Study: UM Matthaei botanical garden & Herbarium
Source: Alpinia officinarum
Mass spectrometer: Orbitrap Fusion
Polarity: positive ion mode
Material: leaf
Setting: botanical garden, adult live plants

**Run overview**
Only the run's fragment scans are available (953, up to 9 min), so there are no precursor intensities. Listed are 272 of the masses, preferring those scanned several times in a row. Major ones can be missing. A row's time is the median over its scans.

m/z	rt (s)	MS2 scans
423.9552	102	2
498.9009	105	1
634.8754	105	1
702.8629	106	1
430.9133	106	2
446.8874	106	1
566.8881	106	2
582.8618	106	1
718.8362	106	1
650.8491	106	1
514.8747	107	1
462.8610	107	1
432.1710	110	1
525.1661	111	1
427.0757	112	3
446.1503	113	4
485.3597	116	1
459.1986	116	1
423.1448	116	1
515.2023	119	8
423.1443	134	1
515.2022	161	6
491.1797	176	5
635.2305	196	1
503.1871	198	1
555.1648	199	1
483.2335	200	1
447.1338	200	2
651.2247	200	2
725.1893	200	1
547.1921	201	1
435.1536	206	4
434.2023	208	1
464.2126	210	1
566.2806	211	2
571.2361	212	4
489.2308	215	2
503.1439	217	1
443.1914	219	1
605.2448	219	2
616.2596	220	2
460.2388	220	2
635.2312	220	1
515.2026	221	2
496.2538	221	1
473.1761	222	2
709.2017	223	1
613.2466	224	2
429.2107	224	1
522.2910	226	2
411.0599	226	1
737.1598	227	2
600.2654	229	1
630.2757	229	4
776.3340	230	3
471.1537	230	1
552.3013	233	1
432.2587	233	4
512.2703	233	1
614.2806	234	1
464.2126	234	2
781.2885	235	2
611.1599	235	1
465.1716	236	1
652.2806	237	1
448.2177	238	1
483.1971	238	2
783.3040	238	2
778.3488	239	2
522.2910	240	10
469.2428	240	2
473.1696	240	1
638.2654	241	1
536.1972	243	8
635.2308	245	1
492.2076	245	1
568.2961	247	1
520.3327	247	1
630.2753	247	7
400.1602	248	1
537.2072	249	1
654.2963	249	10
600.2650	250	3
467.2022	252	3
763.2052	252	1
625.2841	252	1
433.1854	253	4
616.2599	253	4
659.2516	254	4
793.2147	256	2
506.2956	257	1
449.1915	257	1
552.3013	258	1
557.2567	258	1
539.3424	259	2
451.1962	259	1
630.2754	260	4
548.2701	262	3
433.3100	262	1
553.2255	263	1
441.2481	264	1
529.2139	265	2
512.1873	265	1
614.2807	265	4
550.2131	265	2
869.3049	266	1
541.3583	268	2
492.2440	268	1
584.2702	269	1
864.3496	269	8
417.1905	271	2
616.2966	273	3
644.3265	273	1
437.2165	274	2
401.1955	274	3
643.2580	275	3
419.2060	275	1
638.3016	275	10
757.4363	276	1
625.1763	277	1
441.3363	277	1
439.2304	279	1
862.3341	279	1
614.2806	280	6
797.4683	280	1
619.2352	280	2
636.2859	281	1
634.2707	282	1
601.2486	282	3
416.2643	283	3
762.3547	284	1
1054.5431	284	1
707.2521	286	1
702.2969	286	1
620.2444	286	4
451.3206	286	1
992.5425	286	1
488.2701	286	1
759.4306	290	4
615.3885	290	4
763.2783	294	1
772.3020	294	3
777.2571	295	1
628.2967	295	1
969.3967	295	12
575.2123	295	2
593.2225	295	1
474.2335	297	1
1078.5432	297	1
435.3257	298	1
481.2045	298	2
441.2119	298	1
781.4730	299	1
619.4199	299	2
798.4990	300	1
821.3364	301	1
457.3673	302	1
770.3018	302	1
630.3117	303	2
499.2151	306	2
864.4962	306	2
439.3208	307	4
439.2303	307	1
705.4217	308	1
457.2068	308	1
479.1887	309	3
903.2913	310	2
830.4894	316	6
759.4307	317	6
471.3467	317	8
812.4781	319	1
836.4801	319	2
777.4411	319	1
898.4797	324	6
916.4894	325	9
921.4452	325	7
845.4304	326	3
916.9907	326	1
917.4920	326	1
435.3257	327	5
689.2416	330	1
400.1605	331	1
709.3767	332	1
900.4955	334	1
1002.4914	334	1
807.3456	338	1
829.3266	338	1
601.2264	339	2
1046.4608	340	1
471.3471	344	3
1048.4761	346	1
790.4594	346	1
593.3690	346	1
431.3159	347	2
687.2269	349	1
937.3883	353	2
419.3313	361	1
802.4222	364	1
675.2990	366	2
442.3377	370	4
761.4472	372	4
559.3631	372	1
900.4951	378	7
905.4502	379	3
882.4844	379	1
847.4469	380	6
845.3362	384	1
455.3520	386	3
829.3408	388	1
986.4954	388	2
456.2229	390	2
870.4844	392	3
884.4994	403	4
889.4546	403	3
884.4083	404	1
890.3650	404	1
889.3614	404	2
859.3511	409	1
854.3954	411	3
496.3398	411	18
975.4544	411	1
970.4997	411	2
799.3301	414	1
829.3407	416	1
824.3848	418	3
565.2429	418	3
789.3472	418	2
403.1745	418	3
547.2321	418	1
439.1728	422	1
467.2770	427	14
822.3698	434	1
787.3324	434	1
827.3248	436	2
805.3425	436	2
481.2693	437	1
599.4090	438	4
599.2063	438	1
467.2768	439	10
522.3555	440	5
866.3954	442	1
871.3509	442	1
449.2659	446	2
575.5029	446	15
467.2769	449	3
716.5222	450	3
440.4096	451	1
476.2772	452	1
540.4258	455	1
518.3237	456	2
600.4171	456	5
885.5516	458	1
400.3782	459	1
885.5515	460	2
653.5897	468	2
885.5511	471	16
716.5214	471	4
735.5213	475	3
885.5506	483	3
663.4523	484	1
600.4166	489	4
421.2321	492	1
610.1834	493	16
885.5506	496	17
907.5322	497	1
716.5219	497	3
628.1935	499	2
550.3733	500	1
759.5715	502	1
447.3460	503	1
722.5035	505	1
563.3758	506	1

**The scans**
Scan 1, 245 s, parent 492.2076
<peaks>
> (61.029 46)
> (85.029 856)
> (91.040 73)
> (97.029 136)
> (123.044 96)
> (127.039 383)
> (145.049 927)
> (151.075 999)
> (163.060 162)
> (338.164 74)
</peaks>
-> [M+NH4]+ of C21H30O12; probably C=CCc1ccc(OC2OC(COC3OC(CO)C(O)C(O)C3O)C(O)C(O)C2O)c(O)c1 or a near isomer. (p = 0.82). Likely class: Organooxygen compounds.
Fragment ions:
  m/z 61.029 C2H5O2+
  m/z 85.029 C4H5O2+
  m/z 91.040 C3H7O3+
  m/z 97.029 C5H5O2+
  m/z 123.044 C7H7O2+
  m/z 127.039 C6H7O3+
  m/z 145.049 C6H9O4+
  m/z 151.075 C9H11O2+
  m/z 163.060 C6H11O5+

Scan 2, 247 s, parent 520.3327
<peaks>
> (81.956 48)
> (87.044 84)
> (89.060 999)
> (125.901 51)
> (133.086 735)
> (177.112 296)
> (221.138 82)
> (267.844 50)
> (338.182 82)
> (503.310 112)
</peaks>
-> Neutral formula C22H46O12 ([M+NH4]+); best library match undecaethylene glycol, SMILES OCCOCCOCCOCCOCCOCCOCCOCCOCCOCCOCCO.
Fragment ions:
  m/z 87.044 C4H7O2+
  m/z 89.060 C4H9O2+ from *CCOCCO
  m/z 133.086 C6H13O3+ from *CCOCCOCCO
  m/z 177.112 C8H17O4+ from *CCOCCOCCOCCO
  m/z 221.138 C10H21O5+ from *CCOCCOCCOCCOCCO
  m/z 503.310 C22H47O12+

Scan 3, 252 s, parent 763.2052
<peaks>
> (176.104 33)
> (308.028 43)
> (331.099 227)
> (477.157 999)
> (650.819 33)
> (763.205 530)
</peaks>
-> Clitorin, CC1OC(OCC2OC(Oc3c(-c4ccc(O)cc4)oc4cc(O)cc(O)c4c3=O)C(OC3OC(C)C(O)C(O)C3O)C(O)C2O)C(O)C(O)C1O or a close isomer (C33H40O19, [M+Na]+). (p = 0.97). Likely class: Flavonoids.
Candidates for C33H40O19 [M+Na]+, with the chance of each:
  Clitorin, CC1OC(OCC2OC(Oc3c(-c4ccc(O)cc4)oc4cc(O)cc(O)c4c3=O)C(OC3OC(C)C(O)C(O)C3O)C(O)C2O)C(O)C(O)C1O 0.22
  CC1OC(OCC2OC(Oc3c(-c4ccc(O)cc4)oc4cc(O)cc(O)c4c3=O)C(O)C(OC3OC(C)C(O)C(O)C3O)C2O)C(O)C(O)C1O 0.09
  not listed 0.69
Fragment ions:
  m/z 331.099 C21H15O4+
  m/z 763.205 precursor

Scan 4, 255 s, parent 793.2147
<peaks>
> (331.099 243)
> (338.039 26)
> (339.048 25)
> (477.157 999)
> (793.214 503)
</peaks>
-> Typhaneoside, COc1cc(-c2oc3cc(O)cc(O)c3c(=O)c2OC2OC(COC3OC(C)C(O)C(O)C3O)C(O)C(O)C2OC2OC(C)C(O)C(O)C2O)ccc1O or a close isomer (C34H42O20, [M+Na]+). (p = 1.00). Likely class: Flavonoids.
Fragment ions:
  m/z 331.099 C12H20NaO9+
  m/z 793.214 precursor

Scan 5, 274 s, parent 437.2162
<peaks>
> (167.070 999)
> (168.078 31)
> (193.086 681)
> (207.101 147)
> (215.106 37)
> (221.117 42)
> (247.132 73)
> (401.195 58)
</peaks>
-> [M+H]+ of C23H32O8; best candidate, uncertain: 1,7-bis(4-hydroxy-3,5-dimethoxyphenyl)heptane-3,5-diol, COc1cc(CCC(O)CC(O)CCc2cc(OC)c(O)c(OC)c2)cc(OC)c1O. (p = 0.52). Likely class: Diarylheptanoids.
Candidates for C23H32O8 [M+H]+, with the chance of each:
  1,7-bis(4-hydroxy-3,5-dimethoxyphenyl)heptane-3,5-diol, COc1cc(CCC(O)CC(O)CCc2cc(OC)c(O)c(OC)c2)cc(OC)c1O 0.52
  not listed 0.48
Fragment ions:
  m/z 167.070 C9H11O3+
  m/z 193.086 C11H13O3+
  m/z 207.101 C12H15O3+
  m/z 221.117 C13H17O3+
  m/z 247.132 C15H19O3+
  m/z 401.195 C23H29O6+

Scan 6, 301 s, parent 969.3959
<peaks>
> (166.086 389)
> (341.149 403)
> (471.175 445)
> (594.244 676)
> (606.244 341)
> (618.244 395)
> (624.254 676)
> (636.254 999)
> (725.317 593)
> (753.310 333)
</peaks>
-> Ion C47H61N4O18+, likely [M+H]+ of C47H60N4O18; structure open. (p = 0.78).
Fragment ions:
  m/z 166.086 C9H12NO2+
  m/z 341.149 C19H21N2O4+
  m/z 594.244 C31H36N3O9+
  m/z 606.244 C32H36N3O9+
  m/z 618.244 C33H36N3O9+
  m/z 624.254 C32H38N3O10+

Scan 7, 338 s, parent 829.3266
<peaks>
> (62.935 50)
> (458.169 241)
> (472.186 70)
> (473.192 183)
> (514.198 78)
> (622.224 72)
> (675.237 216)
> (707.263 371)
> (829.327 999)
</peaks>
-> [M+Na]+ of C41H50N4O13; a weak lead is C=CC1=C(C)C(Cc2[nH]c(C3c4[nH]c(Cc5[nH]c(C=O)c(C)c5CCOC5OC(CO)C(O)C(O)C5O)c(C)c4C(=O)C3C(=O)OC)c(CCC(=O)O)c2C)NC1=O or something close to it. (p = 0.52). Likely class: Tetrapyrroles and derivatives. A better scan would help confirm this.
Candidates for C41H50N4O13 [M+Na]+, with the chance of each:
  C=CC1=C(C)C(Cc2[nH]c(C3c4[nH]c(Cc5[nH]c(C=O)c(C)c5CCOC5OC(CO)C(O)C(O)C5O)c(C)c4C(=O)C3C(=O)OC)c(CCC(=O)O)c2C)NC1=O 0.26
  not listed 0.74
Fragment ions:
  m/z 458.169 C24H25N3NaO5+
  m/z 675.237 C39H35N2O9+
  m/z 707.263 C40H39N2O10+
  m/z 829.327 precursor

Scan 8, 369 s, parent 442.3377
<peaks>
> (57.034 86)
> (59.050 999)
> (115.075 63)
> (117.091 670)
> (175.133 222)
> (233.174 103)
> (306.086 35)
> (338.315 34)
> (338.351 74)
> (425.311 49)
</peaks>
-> [M+NH4]+ of C21H44O8, probably PPG (7), CC(O)COC(C)COC(C)COC(C)COC(C)COC(C)COC(C)CO. (p = 0.86).
Candidates for C21H44O8 [M+NH4]+, with the chance of each:
  PPG (7), CC(O)COC(C)COC(C)COC(C)COC(C)COC(C)COC(C)CO 0.86
  CC(O)COCC(C)OCC(C)OCC(C)OCC(C)OCC(C)OCC(C)O 0.03
  not listed 0.11
Fragment ions:
  m/z 57.034 C3H5O+
  m/z 59.050 C3H7O+
  m/z 115.075 C6H11O2+
  m/z 117.091 C6H13O2+
  m/z 175.133 C9H19O3+
  m/z 233.174 C12H25O4+
  m/z 425.311 C21H45O8+

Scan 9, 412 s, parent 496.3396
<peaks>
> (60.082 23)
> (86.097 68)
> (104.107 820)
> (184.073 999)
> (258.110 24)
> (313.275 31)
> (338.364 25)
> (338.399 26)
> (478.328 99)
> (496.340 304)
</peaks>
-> Lipid: LPC 16:0 (C24H50NO7P, [M+H]+). The spectrum gives chain length, not branching or attachment site.
Fragment ions:
  m/z 86.097 C5H12N+
  m/z 104.107 C5H14NO+
  m/z 184.073 C5H15NO4P+
  m/z 478.328 C24H49NO6P+
  m/z 496.340 precursor

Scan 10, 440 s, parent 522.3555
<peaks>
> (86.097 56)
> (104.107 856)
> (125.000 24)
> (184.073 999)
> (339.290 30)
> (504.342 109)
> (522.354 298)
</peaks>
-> LPC 18:1, C26H52NO7P, [M+H]+; lysophosphatidylcholine by its class-specific fragments.
Fragment ions:
  m/z 86.097 C5H12N+
  m/z 104.107 C5H14NO+
  m/z 184.073 C5H15NO4P+
  m/z 522.354 precursor

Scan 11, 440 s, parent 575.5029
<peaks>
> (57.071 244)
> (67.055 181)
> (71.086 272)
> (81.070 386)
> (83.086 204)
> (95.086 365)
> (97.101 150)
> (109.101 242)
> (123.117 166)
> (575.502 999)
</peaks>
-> Ion C37H67O4+, likely [M+H-H2O]+ of C37H68O5; structure open. (p = 0.93). Likely class: Glycerolipids.
Fragment ions:
  m/z 57.071 C4H9+
  m/z 67.055 C5H7+
  m/z 71.086 C5H11+
  m/z 81.070 C6H9+
  m/z 83.086 C6H11+
  m/z 95.086 C7H11+
  m/z 97.101 C7H13+
  m/z 109.101 C8H13+
  m/z 123.117 C9H15+
  m/z 575.502 precursor

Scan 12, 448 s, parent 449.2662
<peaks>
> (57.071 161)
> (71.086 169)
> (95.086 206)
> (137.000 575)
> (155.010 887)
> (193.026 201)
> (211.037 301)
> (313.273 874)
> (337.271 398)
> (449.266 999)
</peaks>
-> [M+H]+ of C22H41O7P; a weak lead is CCCCCC=CCC=CCCCCCCCC(=O)OCC(O)COP(=O)(O)OC or something close to it. (p = 0.52). Likely class: Glycerophospholipids. A better scan would help confirm this.
Candidates for C22H41O7P [M+H]+, with the chance of each:
  CCCCCC=CCC=CCCCCCCCC(=O)OCC(O)COP(=O)(O)OC 0.36
  CCCCCC=CCC=CCCCCCCCC(=O)OC(CO)COP(=O)(O)OC (in silico) 0.04
  not listed 0.60
Fragment ions:
  m/z 57.071 C4H9+
  m/z 71.086 C5H11+
  m/z 95.086 C7H11+
  m/z 137.000 C3H6O4P+
  m/z 155.010 C3H8O5P+
  m/z 193.026 C6H10O5P+
  m/z 211.037 C6H12O6P+
  m/z 313.273 C19H37O3+
  m/z 449.266 precursor

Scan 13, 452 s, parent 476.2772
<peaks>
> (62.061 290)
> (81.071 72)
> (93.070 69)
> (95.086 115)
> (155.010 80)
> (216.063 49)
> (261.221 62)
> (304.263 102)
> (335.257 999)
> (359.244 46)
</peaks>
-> [M+H]+ of LPE 18:3, C23H42NO7P (rule-based lipid annotation).
Fragment ions:
  m/z 62.061 C2H8NO+
  m/z 81.071 C6H9+
  m/z 93.070 C7H9+
  m/z 95.086 C7H11+
  m/z 155.010 C3H8O5P+
  m/z 216.063 C5H15NO6P+
  m/z 261.221 C18H29O+
  m/z 304.263 C20H34NO+
  m/z 335.257 C21H35O3+

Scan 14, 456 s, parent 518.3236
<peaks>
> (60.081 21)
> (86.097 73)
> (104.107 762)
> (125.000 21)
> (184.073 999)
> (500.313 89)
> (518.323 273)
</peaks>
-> lysophosphatidylcholine; LPC 18:3; C26H48NO7P; [M+H]+.
Fragment ions:
  m/z 86.097 C5H12N+
  m/z 104.107 C5H14NO+
  m/z 184.073 C5H15NO4P+
  m/z 500.313 C26H47NO6P+
  m/z 518.323 precursor

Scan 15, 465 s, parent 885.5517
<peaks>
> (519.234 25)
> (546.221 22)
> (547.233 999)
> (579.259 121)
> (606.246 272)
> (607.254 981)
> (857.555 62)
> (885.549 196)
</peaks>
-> [M+H]+ of C55H72N4O6; a weak lead is Pheophytin-b, C=Cc1c(C)c2cc3nc(c4c5[nH]c(cc6nc(cc1[nH]2)C(C=O)=C6CC)c(C)c5C(=O)C4C(=O)OC)C(CCC(=O)OCC=C(C)CCCC(C)CCCC(C)CCCC(C)C)C3C or something close to it. (p = 0.67). Likely class: Tetrapyrroles and derivatives.
Fragment ions:
  m/z 547.233 C33H31N4O4+
  m/z 579.259 C34H35N4O5+
  m/z 606.246 C35H34N4O6+•
  m/z 607.254 C35H35N4O6+
  m/z 857.555 C54H73N4O5+
  m/z 885.549 precursor

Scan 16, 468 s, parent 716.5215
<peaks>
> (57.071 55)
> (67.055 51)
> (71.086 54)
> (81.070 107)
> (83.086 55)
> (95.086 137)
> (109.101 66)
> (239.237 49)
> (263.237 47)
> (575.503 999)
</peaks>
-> PE 34:2, C39H74NO8P, [M+H]+; phosphatidylethanolamine by its class-specific fragments.
Fragment ions:
  m/z 57.071 C4H9+
  m/z 67.055 C5H7+
  m/z 71.086 C5H11+
  m/z 81.070 C6H9+
  m/z 83.086 C6H11+
  m/z 95.086 C7H11+
  m/z 109.101 C8H13+
  m/z 239.237 C16H31O+
  m/z 263.237 C18H31O+
  m/z 575.503 C37H67O4+

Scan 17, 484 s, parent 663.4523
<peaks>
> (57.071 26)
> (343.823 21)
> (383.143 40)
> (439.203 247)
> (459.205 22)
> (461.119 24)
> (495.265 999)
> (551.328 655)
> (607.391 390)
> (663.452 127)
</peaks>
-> Putatively Tris(2,4-di-tert-butylphenyl)phosphate (C42H63O4P, [M+H]+): c1cc(C(C)(C)C)cc(C(C)(C)C)c1OP(=O)(Oc1ccc(C(C)(C)C)cc1C(C)(C)C)Oc1ccc(C(C)(C)C)cc1C(C)(C)C. Class: Organic acids and derivatives / Organic phosphoric acids and derivatives.
Fragment ions:
  m/z 383.143 C22H24O4P+
  m/z 439.203 C26H32O4P+
  m/z 495.265 C30H40O4P+
  m/z 551.328 C34H48O4P+
  m/z 607.391 C38H56O4P+
  m/z 663.452 precursor

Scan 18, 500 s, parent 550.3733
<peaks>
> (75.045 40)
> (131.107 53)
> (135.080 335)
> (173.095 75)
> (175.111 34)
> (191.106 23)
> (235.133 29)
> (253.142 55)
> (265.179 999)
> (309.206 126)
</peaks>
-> [M+NH4]+ of C31H48O7; best candidate, uncertain: CCCCOCCOCC(O)COc1ccc(C(C)(C)c2ccc(OCC(O)COCCCC)cc2)cc1. (p = 0.65). Likely class: Benzene and substituted derivatives.
Candidates for C31H48O7 [M+NH4]+, with the chance of each:
  CCCCOCCOCC(O)COc1ccc(C(C)(C)c2ccc(OCC(O)COCCCC)cc2)cc1 0.65
  CC(C)COCCOCC(O)COc1ccc(C(C)(C)c2ccc(OCC(O)COCC(C)C)cc2)cc1 (in silico) 0.03
  not listed 0.32
Fragment ions:
  m/z 75.045 C3H7O2+
  m/z 131.107 C7H15O2+
  m/z 135.080 C9H11O+
  m/z 265.179 C16H25O3+
  m/z 309.206 C18H29O4+

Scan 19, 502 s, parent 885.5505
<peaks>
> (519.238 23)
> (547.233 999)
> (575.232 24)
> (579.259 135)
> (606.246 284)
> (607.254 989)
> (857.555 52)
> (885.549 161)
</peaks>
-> [M+H]+ of C55H72N4O6; a weak lead is Pheophytin-b, C=Cc1c(C)c2cc3nc(c4c5[nH]c(cc6nc(cc1[nH]2)C(C=O)=C6CC)c(C)c5C(=O)C4C(=O)OC)C(CCC(=O)OCC=C(C)CCCC(C)CCCC(C)CCCC(C)C)C3C or something close to it. (p = 0.67). Likely class: Tetrapyrroles and derivatives.
Fragment ions:
  m/z 547.233 C33H31N4O4+
  m/z 579.259 C34H35N4O5+
  m/z 606.246 C35H34N4O6+•
  m/z 607.254 C35H35N4O6+
  m/z 857.555 C54H73N4O5+
  m/z 885.549 precursor

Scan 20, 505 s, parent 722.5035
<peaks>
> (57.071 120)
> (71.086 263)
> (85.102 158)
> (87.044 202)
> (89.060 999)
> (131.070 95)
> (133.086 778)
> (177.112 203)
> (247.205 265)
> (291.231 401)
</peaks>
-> [M+NH4]+ of C37H68O12; a weak lead is CCCCCCCCCc1ccc(OCCOCCOCCOCCOCCOCCOCCOCCOCCOCCOCCO)cc1 or something close to it. (p = 0.52). Likely class: Phenol ethers.
Candidates for C37H68O12 [M+NH4]+, with the chance of each:
  CCCCCCCCCc1ccc(OCCOCCOCCOCCOCCOCCOCCOCCOCCOCCOCCO)cc1 0.37
  CCCCCCC(C)(C)c1ccc(OCCOCCOCCOCCOCCOCCOCCOCCOCCOCCOCCO)cc1 0.11
  CCC(C)CCC(CC)c1ccc(OCCOCCOCCOCCOCCOCCOCCOCCOCCOCCOCCO)cc1 0.06
  not listed 0.46
Fragment ions:
  m/z 57.071 C4H9+
  m/z 71.086 C5H11+
  m/z 85.102 C6H13+
  m/z 87.044 C4H7O2+
  m/z 89.060 C4H9O2+
  m/z 131.070 C6H11O3+
  m/z 133.086 C6H13O3+
  m/z 177.112 C8H17O4+
  m/z 247.205 C17H27O+
  m/z 291.231 C19H31O2+

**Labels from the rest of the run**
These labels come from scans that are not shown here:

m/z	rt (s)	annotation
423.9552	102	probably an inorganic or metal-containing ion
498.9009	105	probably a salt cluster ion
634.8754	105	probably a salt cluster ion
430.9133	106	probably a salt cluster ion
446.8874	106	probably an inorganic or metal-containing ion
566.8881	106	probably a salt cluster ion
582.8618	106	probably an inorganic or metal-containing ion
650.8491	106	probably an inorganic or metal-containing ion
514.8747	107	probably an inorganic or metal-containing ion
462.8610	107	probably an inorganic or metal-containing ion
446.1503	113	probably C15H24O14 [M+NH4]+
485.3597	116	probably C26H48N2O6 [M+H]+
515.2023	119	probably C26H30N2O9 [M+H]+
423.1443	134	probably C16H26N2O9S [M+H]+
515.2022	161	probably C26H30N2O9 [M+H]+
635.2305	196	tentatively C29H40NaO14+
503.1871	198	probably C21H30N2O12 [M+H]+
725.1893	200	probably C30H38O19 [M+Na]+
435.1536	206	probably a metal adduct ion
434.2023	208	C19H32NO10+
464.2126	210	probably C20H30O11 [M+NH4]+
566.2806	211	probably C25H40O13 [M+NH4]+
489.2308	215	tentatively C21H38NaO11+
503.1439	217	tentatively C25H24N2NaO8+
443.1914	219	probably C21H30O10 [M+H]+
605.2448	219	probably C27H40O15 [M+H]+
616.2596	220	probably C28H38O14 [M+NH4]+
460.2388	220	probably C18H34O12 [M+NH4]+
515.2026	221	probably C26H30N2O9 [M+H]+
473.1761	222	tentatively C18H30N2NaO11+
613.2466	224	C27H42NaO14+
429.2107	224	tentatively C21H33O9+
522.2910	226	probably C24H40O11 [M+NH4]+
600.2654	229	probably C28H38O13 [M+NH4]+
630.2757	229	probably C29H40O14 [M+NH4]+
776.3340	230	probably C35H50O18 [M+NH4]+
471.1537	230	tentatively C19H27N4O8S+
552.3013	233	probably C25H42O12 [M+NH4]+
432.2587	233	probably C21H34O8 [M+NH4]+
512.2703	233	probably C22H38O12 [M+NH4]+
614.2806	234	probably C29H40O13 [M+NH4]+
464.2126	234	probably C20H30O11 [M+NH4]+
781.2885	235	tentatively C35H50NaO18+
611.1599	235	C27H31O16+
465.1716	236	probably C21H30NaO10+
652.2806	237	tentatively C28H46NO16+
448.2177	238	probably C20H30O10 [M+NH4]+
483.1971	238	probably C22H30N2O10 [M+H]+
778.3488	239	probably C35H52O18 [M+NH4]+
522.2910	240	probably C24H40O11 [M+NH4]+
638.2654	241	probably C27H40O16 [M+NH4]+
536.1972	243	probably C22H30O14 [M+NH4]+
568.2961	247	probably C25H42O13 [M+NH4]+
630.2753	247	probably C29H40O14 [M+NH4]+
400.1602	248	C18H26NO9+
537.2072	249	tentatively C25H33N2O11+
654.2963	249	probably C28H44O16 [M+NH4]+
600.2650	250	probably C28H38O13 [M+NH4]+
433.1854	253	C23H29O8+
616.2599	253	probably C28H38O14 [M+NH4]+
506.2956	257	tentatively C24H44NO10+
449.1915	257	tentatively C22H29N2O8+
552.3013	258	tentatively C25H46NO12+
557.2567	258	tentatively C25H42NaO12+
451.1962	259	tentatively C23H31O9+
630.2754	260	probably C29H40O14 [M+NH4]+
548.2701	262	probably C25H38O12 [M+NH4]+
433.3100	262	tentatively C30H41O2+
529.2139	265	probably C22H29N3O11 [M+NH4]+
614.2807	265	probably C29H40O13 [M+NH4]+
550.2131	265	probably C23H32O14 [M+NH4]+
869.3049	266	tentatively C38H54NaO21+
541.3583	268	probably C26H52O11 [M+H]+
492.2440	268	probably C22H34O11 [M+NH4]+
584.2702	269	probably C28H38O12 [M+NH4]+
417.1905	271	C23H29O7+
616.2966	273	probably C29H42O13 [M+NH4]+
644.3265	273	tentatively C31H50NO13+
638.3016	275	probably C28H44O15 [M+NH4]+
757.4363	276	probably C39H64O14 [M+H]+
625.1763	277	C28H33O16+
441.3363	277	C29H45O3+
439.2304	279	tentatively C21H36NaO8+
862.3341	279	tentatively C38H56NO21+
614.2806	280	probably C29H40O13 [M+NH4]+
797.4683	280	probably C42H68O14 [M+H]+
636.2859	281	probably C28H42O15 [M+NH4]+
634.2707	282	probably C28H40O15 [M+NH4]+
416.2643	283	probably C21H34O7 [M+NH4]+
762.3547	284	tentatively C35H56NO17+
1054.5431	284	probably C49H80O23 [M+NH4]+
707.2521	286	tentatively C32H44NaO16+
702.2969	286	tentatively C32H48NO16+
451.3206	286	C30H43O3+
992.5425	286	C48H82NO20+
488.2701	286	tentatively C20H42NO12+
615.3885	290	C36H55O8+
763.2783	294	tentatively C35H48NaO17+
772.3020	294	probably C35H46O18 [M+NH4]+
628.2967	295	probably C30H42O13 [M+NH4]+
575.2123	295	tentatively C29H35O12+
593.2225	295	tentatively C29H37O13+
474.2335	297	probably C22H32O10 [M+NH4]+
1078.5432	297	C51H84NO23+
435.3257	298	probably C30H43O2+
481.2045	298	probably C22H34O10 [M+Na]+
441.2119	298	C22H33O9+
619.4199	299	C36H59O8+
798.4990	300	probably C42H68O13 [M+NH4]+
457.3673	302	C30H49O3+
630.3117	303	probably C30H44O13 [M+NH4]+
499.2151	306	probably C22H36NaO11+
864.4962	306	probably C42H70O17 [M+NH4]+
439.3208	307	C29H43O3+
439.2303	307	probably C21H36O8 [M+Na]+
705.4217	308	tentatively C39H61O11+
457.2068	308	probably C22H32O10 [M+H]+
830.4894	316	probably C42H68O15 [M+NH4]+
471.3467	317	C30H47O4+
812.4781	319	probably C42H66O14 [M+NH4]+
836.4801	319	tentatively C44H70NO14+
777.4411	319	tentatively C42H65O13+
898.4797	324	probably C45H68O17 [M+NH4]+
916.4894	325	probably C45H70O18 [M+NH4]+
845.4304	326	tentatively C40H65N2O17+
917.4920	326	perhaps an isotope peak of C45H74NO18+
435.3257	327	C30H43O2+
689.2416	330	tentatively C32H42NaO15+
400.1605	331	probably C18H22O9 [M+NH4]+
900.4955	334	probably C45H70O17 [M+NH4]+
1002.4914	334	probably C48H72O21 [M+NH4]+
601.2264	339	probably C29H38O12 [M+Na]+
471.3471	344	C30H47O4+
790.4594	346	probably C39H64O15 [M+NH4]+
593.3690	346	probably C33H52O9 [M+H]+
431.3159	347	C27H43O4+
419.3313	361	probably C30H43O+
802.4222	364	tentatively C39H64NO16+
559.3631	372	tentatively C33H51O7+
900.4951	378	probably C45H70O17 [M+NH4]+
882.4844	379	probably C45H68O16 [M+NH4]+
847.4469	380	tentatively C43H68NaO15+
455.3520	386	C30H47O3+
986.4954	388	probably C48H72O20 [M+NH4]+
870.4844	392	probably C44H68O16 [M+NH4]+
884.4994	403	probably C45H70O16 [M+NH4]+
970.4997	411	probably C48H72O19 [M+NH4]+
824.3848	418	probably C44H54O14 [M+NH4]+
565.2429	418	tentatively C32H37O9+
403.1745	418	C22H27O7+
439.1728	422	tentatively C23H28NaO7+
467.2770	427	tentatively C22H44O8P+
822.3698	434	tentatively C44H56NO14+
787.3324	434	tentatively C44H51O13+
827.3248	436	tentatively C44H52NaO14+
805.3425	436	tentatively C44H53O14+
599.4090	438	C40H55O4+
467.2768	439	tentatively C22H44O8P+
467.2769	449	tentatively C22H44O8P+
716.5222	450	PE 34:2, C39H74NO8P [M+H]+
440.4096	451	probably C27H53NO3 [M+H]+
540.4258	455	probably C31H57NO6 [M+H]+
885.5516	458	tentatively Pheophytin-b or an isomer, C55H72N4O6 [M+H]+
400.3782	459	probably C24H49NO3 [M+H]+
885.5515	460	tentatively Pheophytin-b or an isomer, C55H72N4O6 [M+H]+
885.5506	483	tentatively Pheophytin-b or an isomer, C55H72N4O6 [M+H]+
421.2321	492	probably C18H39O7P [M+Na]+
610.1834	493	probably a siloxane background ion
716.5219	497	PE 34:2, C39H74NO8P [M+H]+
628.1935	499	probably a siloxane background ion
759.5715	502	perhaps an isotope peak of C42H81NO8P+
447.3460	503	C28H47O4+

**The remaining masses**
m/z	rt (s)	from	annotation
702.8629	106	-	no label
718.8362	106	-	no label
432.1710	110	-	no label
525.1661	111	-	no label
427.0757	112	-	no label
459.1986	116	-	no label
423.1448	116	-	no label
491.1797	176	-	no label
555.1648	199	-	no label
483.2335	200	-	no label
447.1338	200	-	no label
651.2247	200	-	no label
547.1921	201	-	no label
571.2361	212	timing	probably [M+Na]+ of the molecule that gives 566.2806 (C25H40O13)
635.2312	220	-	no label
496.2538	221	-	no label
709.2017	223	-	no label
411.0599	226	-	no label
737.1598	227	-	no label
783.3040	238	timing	probably [M+Na]+ of the molecule that gives 778.3488 (C35H52O18)
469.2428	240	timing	probably [M+H-2H2O]+ of the molecule that gives 522.2910 (C24H40O11)
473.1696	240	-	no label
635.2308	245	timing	probably [M+Na]+ of the molecule that gives 630.2753 (C29H40O14)
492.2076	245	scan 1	likely C=CCc1ccc(OC2OC(COC3OC(CO)C(O)C(O)C3O)C(O)C(O)C2O)c(O)c1 or an isomer, C21H30O12 [M+NH4]+
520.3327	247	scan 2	putatively undecaethylene glycol, C22H46O12 [M+NH4]+, usually a lab contaminant
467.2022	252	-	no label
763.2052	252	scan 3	Clitorin or an isomer, C33H40O19 [M+Na]+
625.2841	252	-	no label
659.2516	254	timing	probably [M+Na]+ of the molecule that gives 654.2963 (C28H44O16)
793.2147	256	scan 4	Typhaneoside or an isomer, C34H42O20 [M+Na]+
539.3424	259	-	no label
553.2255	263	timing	probably [M+Na]+ of the molecule that gives 548.2701 (C25H38O12)
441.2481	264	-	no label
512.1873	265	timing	probably [M+H]+ of the molecule that gives 529.2139 (C22H29N3O11)
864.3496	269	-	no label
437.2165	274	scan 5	tentatively 1,7-bis(4-hydroxy-3,5-dimethoxyphenyl)heptane-3,5-diol, C23H32O8 [M+H]+
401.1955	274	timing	probably [M+H-2H2O]+ of the molecule that gives 437.2165 (C23H32O8)
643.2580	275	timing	probably [M+Na]+ of the molecule that gives 638.3016 (C28H44O15)
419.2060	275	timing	probably [M+H-H2O]+ of the molecule that gives 437.2165 (C23H32O8)
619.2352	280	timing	probably [M+Na]+ of the molecule that gives 614.2806 (C29H40O13)
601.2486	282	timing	probably [M+H-H2O]+ of the molecule that gives 636.2859 (C28H42O15)
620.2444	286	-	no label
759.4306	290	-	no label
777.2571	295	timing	probably [M+Na]+ of the molecule that gives 772.3020 (C35H46O18)
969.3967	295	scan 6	probably C47H60N4O18 [M+H]+
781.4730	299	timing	probably [M+H]+ of the molecule that gives 798.4990 (C42H68O13)
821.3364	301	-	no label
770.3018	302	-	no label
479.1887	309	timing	probably [M+Na]+ of the molecule that gives 457.2068 (C22H32O10)
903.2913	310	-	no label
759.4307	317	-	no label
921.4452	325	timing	probably [M+Na]+ of the molecule that gives 916.4894 (C45H70O18)
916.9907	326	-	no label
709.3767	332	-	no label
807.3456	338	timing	probably [M+H]+ of the molecule that gives 829.3266 (C41H50N4O13)
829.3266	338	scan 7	tentatively C=CC1=C(C)C(Cc2[nH]c(C3c4[nH]c(Cc5[nH]c(C=O)c(C)c5CCOC5OC(CO)C(O)C(O)C5O)c(C)c4C(=O)C3C(=O)OC)c(CCC(=O)O)c2C)NC1=O or an isomer, C41H50N4O13 [M+Na]+
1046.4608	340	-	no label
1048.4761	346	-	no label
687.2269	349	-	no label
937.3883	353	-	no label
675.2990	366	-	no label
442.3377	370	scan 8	likely PPG (7), C21H44O8 [M+NH4]+, usually a lab contaminant
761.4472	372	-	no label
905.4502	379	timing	probably [M+Na]+ of the molecule that gives 900.4951 (C45H70O17)
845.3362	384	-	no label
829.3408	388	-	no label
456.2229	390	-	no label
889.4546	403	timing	probably [M+Na]+ of the molecule that gives 884.4994 (C45H70O16)
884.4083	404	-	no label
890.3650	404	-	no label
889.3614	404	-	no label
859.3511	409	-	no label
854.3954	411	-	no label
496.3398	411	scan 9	LPC 16:0, C24H50NO7P [M+H]+
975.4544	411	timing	probably [M+Na]+ of the molecule that gives 970.4997 (C48H72O19)
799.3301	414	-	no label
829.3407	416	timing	probably [M+Na]+ of the molecule that gives 824.3848 (C44H54O14)
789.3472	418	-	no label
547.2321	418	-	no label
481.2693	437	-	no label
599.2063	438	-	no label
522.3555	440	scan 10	LPC 18:1, C26H52NO7P [M+H]+
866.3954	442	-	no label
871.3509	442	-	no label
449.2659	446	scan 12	tentatively CCCCCC=CCC=CCCCCCCCC(=O)OCC(O)COP(=O)(O)OC or an isomer, C22H41O7P [M+H]+
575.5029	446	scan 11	probably C37H68O5 [M+H-H2O]+
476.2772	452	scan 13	LPE 18:3, C23H42NO7P [M+H]+
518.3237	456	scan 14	LPC 18:3, C26H48NO7P [M+H]+
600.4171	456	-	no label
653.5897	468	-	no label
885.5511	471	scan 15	tentatively Pheophytin-b or an isomer, C55H72N4O6 [M+H]+
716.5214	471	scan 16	PE 34:2, C39H74NO8P [M+H]+
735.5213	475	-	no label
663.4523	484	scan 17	putatively Tris(2,4-di-tert-butylphenyl)phosphate, C42H63O4P [M+H]+, usually a lab contaminant
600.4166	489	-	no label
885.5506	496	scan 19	tentatively Pheophytin-b or an isomer, C55H72N4O6 [M+H]+
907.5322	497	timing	probably [M+Na]+ of the molecule that gives 885.5506 (tentatively Pheophytin-b or an isomer)
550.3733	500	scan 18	tentatively CCCCOCCOCC(O)COc1ccc(C(C)(C)c2ccc(OCC(O)COCCCC)cc2)cc1, C31H48O7 [M+NH4]+, usually a lab contaminant
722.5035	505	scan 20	tentatively CCCCCCCCCc1ccc(OCCOCCOCCOCCOCCOCCOCCOCCOCCOCCOCCO)cc1 or an isomer, C37H68O12 [M+NH4]+, usually a lab contaminant
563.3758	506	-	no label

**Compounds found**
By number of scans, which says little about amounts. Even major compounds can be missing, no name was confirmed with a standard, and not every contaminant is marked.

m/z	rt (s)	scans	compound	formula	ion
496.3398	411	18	LPC 16:0	C24H50NO7P	[M+H]+
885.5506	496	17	tentatively Pheophytin-b or an isomer	C55H72N4O6	[M+H]+
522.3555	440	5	LPC 18:1	C26H52NO7P	[M+H]+
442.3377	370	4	likely PPG (7), usually a lab contaminant	C21H44O8	[M+NH4]+
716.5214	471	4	PE 34:2	C39H74NO8P	[M+H]+
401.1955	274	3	tentatively 1,7-bis(4-hydroxy-3,5-dimethoxyphenyl)heptane-3,5-diol	C23H32O8	probably [M+H-2H2O]+
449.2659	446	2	tentatively CCCCCC=CCC=CCCCCCCCC(=O)OCC(O)COP(=O)(O)OC or an isomer	C22H41O7P	[M+H]+
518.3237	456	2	LPC 18:3	C26H48NO7P	[M+H]+
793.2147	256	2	Typhaneoside or an isomer	C34H42O20	[M+Na]+
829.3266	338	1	tentatively C=CC1=C(C)C(Cc2[nH]c(C3c4[nH]c(Cc5[nH]c(C=O)c(C)c5CCOC5OC(CO)C(O)C(O)C5O)c(C)c4C(=O)C3C(=O)OC)c(CCC(=O)O)c2C)NC1=O or an isomer	C41H50N4O13	[M+Na]+
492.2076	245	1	likely C=CCc1ccc(OC2OC(COC3OC(CO)C(O)C(O)C3O)C(O)C(O)C2O)c(O)c1 or an isomer	C21H30O12	[M+NH4]+
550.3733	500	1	tentatively CCCCOCCOCC(O)COc1ccc(C(C)(C)c2ccc(OCC(O)COCCCC)cc2)cc1, usually a lab contaminant	C31H48O7	[M+NH4]+
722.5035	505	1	tentatively CCCCCCCCCc1ccc(OCCOCCOCCOCCOCCOCCOCCOCCOCCOCCOCCO)cc1 or an isomer, usually a lab contaminant	C37H68O12	[M+NH4]+
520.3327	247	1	putatively undecaethylene glycol, usually a lab contaminant	C22H46O12	[M+NH4]+
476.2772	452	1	LPE 18:3	C23H42NO7P	[M+H]+
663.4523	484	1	putatively Tris(2,4-di-tert-butylphenyl)phosphate, usually a lab contaminant	C42H63O4P	[M+H]+
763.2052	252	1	Clitorin or an isomer	C33H40O19	[M+Na]+